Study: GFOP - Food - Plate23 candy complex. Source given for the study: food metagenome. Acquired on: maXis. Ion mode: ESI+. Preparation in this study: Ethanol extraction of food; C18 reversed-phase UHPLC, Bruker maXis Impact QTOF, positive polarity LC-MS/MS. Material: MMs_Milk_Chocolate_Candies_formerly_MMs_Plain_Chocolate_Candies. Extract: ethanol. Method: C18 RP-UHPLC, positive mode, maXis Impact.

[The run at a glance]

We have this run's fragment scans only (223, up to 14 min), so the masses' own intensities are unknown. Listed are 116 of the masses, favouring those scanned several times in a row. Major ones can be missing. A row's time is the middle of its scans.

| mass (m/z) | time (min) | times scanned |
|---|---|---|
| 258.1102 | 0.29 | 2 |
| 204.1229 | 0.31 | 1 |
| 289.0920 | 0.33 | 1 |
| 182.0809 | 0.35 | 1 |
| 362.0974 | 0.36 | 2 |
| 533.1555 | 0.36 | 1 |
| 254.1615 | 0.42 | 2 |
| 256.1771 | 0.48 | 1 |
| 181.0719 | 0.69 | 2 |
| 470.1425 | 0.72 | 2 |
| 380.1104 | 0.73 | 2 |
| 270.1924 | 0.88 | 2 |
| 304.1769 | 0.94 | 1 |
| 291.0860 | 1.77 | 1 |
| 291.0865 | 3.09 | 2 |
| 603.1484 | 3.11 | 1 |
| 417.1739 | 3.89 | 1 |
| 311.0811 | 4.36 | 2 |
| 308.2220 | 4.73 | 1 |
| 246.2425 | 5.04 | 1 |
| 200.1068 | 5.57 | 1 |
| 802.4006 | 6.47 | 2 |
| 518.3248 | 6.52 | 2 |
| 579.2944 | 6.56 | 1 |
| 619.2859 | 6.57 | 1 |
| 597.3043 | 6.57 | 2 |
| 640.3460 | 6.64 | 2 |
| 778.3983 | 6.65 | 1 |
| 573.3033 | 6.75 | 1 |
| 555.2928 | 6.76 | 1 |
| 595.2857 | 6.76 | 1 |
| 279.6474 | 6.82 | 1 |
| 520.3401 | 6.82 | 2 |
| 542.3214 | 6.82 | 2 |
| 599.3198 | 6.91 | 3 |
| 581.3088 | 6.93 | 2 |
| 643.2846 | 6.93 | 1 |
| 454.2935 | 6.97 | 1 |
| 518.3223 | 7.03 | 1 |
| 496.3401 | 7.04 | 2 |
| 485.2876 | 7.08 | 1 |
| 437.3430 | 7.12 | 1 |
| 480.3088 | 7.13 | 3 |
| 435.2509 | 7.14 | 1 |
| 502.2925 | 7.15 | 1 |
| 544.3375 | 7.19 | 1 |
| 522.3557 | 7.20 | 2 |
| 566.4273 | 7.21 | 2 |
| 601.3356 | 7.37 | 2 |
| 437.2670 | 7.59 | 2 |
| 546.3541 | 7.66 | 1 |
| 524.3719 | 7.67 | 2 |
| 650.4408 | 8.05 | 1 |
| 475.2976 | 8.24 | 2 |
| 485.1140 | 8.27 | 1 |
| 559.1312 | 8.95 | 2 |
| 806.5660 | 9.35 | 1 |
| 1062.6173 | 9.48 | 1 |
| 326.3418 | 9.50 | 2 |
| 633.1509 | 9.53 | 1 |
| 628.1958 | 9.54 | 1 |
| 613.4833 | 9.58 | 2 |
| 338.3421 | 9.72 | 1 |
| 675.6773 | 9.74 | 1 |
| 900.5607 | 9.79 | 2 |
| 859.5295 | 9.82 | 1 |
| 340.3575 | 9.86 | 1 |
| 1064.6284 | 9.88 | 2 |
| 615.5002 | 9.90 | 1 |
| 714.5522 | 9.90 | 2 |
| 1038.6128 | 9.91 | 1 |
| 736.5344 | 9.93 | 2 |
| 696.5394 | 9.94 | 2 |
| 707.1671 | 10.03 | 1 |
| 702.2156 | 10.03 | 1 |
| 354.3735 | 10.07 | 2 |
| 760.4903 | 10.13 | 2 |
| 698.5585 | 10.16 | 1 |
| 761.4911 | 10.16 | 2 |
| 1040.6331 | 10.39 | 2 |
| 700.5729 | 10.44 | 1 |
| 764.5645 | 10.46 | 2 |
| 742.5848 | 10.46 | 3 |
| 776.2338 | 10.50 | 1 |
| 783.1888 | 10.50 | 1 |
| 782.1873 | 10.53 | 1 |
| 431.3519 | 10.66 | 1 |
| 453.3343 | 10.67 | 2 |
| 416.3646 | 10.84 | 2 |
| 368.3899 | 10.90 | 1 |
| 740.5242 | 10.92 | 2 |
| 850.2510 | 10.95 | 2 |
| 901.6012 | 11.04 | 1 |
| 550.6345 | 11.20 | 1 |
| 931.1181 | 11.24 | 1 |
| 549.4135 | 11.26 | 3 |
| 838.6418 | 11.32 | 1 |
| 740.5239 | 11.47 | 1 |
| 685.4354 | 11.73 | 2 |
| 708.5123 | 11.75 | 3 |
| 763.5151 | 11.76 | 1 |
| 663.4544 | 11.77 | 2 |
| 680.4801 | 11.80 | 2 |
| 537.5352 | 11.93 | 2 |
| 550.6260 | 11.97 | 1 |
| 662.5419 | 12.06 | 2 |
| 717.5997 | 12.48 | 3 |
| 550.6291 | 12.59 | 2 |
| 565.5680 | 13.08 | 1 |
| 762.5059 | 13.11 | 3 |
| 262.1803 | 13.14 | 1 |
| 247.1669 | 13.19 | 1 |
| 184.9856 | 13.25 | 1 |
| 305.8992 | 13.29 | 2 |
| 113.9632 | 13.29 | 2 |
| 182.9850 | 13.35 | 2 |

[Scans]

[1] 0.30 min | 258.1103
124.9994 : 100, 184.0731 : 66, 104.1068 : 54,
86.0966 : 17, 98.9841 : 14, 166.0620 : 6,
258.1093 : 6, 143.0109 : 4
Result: Putatively Glycero-3-phosphocholine (C8H20NO6P, [M+H]+): P(=O)([O-])(OCC[N+](C)(C)C)OCC(O)CO

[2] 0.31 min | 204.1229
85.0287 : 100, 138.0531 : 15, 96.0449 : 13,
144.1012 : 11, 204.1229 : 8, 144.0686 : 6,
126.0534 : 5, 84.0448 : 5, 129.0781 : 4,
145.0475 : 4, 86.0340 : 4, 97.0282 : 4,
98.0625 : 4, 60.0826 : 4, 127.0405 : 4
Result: [M]+ of C9H18NO4. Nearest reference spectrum Acetylcarnitine, CC(=O)OC(CC(=O)O)C[N+](C)(C)C; the fit is partial, so an isomer is as likely. Lipid shorthand: CAR 2:0.

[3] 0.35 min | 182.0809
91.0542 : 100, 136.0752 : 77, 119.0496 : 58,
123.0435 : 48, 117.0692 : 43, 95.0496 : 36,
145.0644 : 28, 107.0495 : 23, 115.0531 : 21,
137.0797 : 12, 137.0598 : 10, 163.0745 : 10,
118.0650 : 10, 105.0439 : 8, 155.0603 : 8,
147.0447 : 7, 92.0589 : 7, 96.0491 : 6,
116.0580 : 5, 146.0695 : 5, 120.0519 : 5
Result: [M+H]+ of C9H11NO3. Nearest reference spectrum Tyrosine, NC(Cc1ccc(O)cc1)C(=O)O; the fit is partial, so an isomer is as likely. The isomer 3-Hydroxyphenylalanine (NC(Cc1cccc(O)c1)C(=O)O) fits about as well.

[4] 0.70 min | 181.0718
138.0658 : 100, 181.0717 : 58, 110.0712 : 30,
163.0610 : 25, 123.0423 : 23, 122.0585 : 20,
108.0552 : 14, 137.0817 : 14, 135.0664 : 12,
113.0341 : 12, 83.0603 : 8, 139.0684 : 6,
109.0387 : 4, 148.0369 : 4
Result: C7H8N4O2, seen as [M+H]+. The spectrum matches Theobromine, Cn1cnc2c1c(=O)[nH]c(=O)n2C (MSI level 2).

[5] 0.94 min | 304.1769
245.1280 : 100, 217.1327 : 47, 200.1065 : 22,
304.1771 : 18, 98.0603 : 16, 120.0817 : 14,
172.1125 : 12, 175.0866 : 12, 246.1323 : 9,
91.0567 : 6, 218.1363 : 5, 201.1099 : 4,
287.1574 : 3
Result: Likely N=C(N)NCCCC1NC(=O)C(Cc2ccccc2)NC1=O or a close isomer (C15H21N5O2, [M+H]+). Class: Carboxylic acids and derivatives.

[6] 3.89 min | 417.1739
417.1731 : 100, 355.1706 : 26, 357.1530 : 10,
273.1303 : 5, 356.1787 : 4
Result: Mass differences fit C2H4O2 to 357.1530. [M+Na]+ of C17H30O10; a weak lead is CCCC(C)OC1OC(COC(=O)CC(C)(O)CC(=O)O)C(O)C(O)C1O or something close to it.
Ranked candidates for C17H30O10 [M+Na]+:
- CCCC(C)OC1OC(COC(=O)CC(C)(O)CC(=O)O)C(O)C(O)C1O, p=41%
- none of these, p=59%

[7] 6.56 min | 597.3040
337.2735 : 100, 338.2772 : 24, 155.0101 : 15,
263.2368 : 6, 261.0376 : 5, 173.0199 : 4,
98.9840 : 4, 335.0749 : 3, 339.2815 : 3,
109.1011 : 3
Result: A weak lead: LPI 18:2, C27H49O12P, [M+H]+.

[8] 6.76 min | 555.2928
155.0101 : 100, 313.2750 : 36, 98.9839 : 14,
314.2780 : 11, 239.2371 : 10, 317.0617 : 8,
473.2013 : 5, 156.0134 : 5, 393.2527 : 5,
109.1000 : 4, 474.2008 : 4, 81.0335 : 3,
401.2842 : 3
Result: Likely the lipid LPI 16:0 (C25H49O12P, [M+H-H2O]+).

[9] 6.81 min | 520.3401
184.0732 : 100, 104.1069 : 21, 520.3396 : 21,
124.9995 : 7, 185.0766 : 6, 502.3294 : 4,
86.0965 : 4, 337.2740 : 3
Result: LPC 18:2, C26H50NO7P, [M+H]+; lysophosphatidylcholine by its class-specific fragments.

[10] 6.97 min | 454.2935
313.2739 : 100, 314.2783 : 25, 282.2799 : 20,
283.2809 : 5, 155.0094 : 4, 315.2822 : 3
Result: [M+H]+ of LPE 16:0, C21H44NO7P (rule-based lipid annotation).

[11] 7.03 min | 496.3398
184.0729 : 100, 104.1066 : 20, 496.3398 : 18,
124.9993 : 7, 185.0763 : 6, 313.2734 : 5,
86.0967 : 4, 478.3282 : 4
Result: [M+H]+ of LPC 16:0, C24H50NO7P (rule-based lipid annotation).

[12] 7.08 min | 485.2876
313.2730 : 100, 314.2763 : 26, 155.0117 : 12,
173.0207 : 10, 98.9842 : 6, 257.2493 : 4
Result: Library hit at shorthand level: LPG 16:0 | C22H45O9P | [M+H]+.

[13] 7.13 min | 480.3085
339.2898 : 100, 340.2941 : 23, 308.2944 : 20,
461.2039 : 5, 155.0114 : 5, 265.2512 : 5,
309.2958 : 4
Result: Level 3: LPE 18:1 | C23H46NO7P | [M+H]+.

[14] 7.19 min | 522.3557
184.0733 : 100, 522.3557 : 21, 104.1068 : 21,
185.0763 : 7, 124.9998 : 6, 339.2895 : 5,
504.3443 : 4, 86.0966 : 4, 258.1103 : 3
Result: Level 3: LPC 18:1 | C26H52NO7P | [M+H]+.

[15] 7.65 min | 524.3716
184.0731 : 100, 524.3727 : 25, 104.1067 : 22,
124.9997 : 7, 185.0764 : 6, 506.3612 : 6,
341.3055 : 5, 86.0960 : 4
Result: [M+H]+ of LPC 18:0, C26H54NO7P (rule-based lipid annotation).

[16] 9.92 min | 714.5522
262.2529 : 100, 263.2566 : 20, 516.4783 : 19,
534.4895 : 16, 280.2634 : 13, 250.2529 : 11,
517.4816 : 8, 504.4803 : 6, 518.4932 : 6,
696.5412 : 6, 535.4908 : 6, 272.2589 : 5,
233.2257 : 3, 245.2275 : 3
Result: A weak lead: HexCer 34:2;O3, C40H75NO9, [M+H]+.

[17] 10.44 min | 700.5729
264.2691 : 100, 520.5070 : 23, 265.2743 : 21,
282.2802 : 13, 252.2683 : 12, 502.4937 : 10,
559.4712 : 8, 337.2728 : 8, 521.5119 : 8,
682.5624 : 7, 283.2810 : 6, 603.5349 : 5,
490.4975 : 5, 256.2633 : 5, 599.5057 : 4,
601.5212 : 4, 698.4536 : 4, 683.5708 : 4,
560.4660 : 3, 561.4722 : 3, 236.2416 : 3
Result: The fragments point to hexosylceramide: HexCer 18:1;O2/16:0, C40H77NO8, [M+H]+.

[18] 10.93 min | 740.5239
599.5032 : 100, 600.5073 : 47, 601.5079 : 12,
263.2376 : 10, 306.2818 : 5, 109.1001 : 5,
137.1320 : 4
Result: PE 36:4, C41H74NO8P, [M+H]+; phosphatidylethanolamine by its class-specific fragments.

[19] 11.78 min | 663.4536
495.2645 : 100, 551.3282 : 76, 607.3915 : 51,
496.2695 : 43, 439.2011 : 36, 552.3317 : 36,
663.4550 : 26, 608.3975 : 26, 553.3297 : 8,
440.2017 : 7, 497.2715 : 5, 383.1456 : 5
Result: Tris(2,4-di-tert-butylphenyl)phosphate, C42H63O4P, [M+H]+, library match (level 2). SMILES CC(C)(C)c1ccc(OP(=O)(Oc2ccc(C(C)(C)C)cc2C(C)(C)C)Oc2ccc(C(C)(C)C)cc2C(C)(C)C)c(C(C)(C)C)c1

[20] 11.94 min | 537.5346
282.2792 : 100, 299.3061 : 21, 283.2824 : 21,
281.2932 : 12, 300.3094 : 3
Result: [M+H]+ of C34H68N2O2; a weak lead is N-[2-(hexadecanoylamino)ethyl]hexadecanamide, CCCCCCCCCCCCCCCC(=O)NCCNC(=O)CCCCCCCCCCCCCCC or something close to it.

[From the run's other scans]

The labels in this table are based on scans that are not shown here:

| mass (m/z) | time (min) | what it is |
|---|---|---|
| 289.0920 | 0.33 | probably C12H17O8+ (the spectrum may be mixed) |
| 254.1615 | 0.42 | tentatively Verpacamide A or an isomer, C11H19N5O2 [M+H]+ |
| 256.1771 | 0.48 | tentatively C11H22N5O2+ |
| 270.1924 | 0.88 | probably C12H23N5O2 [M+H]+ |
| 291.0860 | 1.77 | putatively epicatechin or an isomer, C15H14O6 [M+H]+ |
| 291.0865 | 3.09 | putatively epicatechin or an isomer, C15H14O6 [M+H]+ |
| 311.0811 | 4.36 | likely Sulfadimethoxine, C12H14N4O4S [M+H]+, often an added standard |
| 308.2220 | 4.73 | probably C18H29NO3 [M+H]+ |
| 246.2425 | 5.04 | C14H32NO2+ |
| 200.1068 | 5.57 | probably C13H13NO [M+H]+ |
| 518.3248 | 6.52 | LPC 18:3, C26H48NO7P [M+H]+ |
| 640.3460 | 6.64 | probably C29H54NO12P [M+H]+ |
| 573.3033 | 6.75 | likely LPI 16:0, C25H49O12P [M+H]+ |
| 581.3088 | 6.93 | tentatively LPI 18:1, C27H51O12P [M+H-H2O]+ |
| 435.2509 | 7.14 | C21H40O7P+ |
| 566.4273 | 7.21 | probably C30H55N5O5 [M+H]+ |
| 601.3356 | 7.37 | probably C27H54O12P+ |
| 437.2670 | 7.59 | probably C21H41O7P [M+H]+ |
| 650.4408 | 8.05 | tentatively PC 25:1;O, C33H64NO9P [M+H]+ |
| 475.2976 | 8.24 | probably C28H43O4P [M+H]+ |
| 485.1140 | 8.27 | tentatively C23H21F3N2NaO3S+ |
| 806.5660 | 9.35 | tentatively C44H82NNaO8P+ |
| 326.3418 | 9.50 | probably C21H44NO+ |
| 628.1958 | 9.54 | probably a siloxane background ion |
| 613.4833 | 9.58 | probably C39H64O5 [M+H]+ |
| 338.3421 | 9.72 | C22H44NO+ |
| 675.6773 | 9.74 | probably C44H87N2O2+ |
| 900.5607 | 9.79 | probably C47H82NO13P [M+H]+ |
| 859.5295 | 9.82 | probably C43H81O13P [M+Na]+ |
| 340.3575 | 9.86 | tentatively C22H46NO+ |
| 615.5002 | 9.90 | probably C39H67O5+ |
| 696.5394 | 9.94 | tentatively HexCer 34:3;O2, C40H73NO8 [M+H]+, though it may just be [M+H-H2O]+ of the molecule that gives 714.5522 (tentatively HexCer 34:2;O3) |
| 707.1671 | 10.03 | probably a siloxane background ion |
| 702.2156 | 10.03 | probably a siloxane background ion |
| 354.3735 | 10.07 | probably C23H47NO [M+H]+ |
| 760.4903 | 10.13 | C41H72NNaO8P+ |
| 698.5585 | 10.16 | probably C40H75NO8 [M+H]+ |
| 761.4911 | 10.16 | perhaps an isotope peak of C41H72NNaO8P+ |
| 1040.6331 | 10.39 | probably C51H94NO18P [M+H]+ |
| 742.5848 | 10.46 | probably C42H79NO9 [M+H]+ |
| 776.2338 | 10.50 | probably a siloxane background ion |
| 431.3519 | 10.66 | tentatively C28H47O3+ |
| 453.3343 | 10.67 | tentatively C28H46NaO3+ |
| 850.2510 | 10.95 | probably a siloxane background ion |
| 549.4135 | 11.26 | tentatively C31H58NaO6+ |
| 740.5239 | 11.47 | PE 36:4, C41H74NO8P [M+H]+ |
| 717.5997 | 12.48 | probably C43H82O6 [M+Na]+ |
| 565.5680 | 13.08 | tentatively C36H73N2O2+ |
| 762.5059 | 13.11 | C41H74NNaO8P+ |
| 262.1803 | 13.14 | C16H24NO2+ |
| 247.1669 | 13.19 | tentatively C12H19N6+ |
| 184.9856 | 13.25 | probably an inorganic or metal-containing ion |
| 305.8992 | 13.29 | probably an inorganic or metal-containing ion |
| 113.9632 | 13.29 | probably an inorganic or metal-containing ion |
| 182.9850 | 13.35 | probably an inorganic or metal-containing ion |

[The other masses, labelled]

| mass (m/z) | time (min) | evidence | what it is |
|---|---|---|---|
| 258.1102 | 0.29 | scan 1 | putatively Glycero-3-phosphocholine, C8H20NO6P [M+H]+ |
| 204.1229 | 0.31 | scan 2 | tentatively Acetylcarnitine or an isomer, C9H18NO4 [M]+ |
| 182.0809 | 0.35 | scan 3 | tentatively Tyrosine or an isomer, C9H11NO3 [M+H]+ |
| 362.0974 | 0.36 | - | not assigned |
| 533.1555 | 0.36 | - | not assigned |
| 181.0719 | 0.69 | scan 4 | putatively Theobromine, C7H8N4O2 [M+H]+ |
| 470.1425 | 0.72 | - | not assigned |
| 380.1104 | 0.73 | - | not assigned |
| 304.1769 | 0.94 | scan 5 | likely N=C(N)NCCCC1NC(=O)C(Cc2ccccc2)NC1=O or an isomer, C15H21N5O2 [M+H]+ |
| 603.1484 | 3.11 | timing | probably [2M+Na]+ of the molecule that gives 291.0865 (putatively epicatechin or an isomer) |
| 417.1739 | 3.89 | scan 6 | tentatively CCCC(C)OC1OC(COC(=O)CC(C)(O)CC(=O)O)C(O)C(O)C1O or an isomer, C17H30O10 [M+Na]+ |
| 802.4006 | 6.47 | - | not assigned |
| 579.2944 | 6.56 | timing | probably [M+H-H2O]+ of the molecule that gives 597.3043 (tentatively LPI 18:2) |
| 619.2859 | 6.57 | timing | probably [M+Na]+ of the molecule that gives 597.3043 (tentatively LPI 18:2) |
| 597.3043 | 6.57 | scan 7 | tentatively LPI 18:2, C27H49O12P [M+H]+ |
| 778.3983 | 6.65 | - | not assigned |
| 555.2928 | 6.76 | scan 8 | likely LPI 16:0, C25H49O12P [M+H-H2O]+ |
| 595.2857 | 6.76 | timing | probably [M+Na]+ of the molecule that gives 573.3033 (likely LPI 16:0) |
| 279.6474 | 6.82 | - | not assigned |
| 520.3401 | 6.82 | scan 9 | LPC 18:2, C26H50NO7P [M+H]+ |
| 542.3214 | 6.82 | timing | probably [M+Na]+ of the molecule that gives 520.3401 (LPC 18:2) |
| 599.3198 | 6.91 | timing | probably [M+H]+ of the molecule that gives 581.3088 (tentatively LPI 18:1) |
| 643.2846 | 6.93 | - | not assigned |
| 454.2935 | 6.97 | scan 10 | LPE 16:0, C21H44NO7P [M+H]+ |
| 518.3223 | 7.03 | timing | probably [M+Na]+ of the molecule that gives 496.3401 (LPC 16:0) |
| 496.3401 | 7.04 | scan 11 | LPC 16:0, C24H50NO7P [M+H]+ |
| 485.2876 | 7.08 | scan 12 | putatively LPG 16:0, C22H45O9P [M+H]+ |
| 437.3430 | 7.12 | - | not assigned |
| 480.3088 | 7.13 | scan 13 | LPE 18:1, C23H46NO7P [M+H]+ |
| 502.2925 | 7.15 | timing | probably [M+Na]+ of the molecule that gives 480.3088 (LPE 18:1) |
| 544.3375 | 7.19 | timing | probably [M+Na]+ of the molecule that gives 522.3557 (LPC 18:1) |
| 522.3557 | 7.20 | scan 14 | LPC 18:1, C26H52NO7P [M+H]+ |
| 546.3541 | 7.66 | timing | probably [M+Na]+ of the molecule that gives 524.3719 (LPC 18:0) |
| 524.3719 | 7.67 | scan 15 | LPC 18:0, C26H54NO7P [M+H]+ |
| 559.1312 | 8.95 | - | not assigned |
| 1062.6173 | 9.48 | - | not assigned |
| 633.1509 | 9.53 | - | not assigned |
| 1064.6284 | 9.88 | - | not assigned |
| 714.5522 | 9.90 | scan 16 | tentatively HexCer 34:2;O3, C40H75NO9 [M+H]+ |
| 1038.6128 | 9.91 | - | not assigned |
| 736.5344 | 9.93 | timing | probably [M+Na]+ of the molecule that gives 714.5522 (tentatively HexCer 34:2;O3) |
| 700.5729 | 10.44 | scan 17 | HexCer 18:1;O2/16:0, C40H77NO8 [M+H]+ |
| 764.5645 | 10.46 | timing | probably [M+Na]+ of the molecule that gives 742.5848 (C42H79NO9) |
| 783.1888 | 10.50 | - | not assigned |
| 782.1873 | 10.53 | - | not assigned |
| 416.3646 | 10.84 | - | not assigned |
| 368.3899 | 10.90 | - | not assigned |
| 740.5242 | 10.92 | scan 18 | PE 36:4, C41H74NO8P [M+H]+ |
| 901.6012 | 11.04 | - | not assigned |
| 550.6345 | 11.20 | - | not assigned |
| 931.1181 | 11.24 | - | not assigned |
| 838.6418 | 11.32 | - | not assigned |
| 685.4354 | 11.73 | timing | probably [M+Na]+ of the molecule that gives 663.4544 (putatively Tris(2,4-di-tert-butylphenyl)phosphate), usually a lab contaminant |
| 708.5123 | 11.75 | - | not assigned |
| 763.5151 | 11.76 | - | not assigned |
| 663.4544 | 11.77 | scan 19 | putatively Tris(2,4-di-tert-butylphenyl)phosphate, C42H63O4P [M+H]+, usually a lab contaminant |
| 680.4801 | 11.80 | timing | probably [M+NH4]+ of the molecule that gives 663.4544 (putatively Tris(2,4-di-tert-butylphenyl)phosphate), usually a lab contaminant |
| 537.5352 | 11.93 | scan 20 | tentatively N-[2-(hexadecanoylamino)ethyl]hexadecanamide or an isomer, C34H68N2O2 [M+H]+, usually a lab contaminant |
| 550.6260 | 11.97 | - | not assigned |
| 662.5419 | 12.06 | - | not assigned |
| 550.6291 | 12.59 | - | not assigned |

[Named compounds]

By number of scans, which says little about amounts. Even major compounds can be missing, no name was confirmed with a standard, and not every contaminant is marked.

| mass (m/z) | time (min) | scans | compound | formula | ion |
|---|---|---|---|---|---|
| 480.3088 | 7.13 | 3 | LPE 18:1 | C23H46NO7P | [M+H]+ |
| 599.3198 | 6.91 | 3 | tentatively LPI 18:1 | C27H51O12P | probably [M+H]+ |
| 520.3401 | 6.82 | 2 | LPC 18:2 | C26H50NO7P | [M+H]+ |
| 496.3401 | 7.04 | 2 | LPC 16:0 | C24H50NO7P | [M+H]+ |
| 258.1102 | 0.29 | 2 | putatively Glycero-3-phosphocholine | C8H20NO6P | [M+H]+ |
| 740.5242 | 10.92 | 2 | PE 36:4 | C41H74NO8P | [M+H]+ |
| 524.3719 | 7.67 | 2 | LPC 18:0 | C26H54NO7P | [M+H]+ |
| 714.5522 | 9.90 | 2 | tentatively HexCer 34:2;O3 | C40H75NO9 | [M+H]+ |
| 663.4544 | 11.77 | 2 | putatively Tris(2,4-di-tert-butylphenyl)phosphate, usually a lab contaminant | C42H63O4P | [M+H]+ |
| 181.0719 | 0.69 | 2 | putatively Theobromine | C7H8N4O2 | [M+H]+ |
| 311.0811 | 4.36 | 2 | likely Sulfadimethoxine, often an added standard | C12H14N4O4S | [M+H]+ |
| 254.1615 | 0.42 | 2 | tentatively Verpacamide A or an isomer | C11H19N5O2 | [M+H]+ |
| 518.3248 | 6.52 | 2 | LPC 18:3 | C26H48NO7P | [M+H]+ |
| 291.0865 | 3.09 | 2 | putatively epicatechin or an isomer | C15H14O6 | [M+H]+ |
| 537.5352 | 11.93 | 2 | tentatively N-[2-(hexadecanoylamino)ethyl]hexadecanamide or an isomer, usually a lab contaminant | C34H68N2O2 | [M+H]+ |
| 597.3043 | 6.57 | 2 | tentatively LPI 18:2 | C27H49O12P | [M+H]+ |
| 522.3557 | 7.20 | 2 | LPC 18:1 | C26H52NO7P | [M+H]+ |
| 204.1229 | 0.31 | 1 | tentatively Acetylcarnitine or an isomer | C9H18NO4 | [M]+ |
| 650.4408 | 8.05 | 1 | tentatively PC 25:1;O | C33H64NO9P | [M+H]+ |
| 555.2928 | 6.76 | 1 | likely LPI 16:0 | C25H49O12P | [M+H-H2O]+ |
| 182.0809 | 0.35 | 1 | tentatively Tyrosine or an isomer | C9H11NO3 | [M+H]+ |
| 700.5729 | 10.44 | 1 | HexCer 18:1;O2/16:0 | C40H77NO8 | [M+H]+ |
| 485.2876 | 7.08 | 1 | putatively LPG 16:0 | C22H45O9P | [M+H]+ |
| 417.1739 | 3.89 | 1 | tentatively CCCC(C)OC1OC(COC(=O)CC(C)(O)CC(=O)O)C(O)C(O)C1O or an isomer | C17H30O10 | [M+Na]+ |
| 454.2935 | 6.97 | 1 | LPE 16:0 | C21H44NO7P | [M+H]+ |
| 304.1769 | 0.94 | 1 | likely N=C(N)NCCCC1NC(=O)C(Cc2ccccc2)NC1=O or an isomer | C15H21N5O2 | [M+H]+ |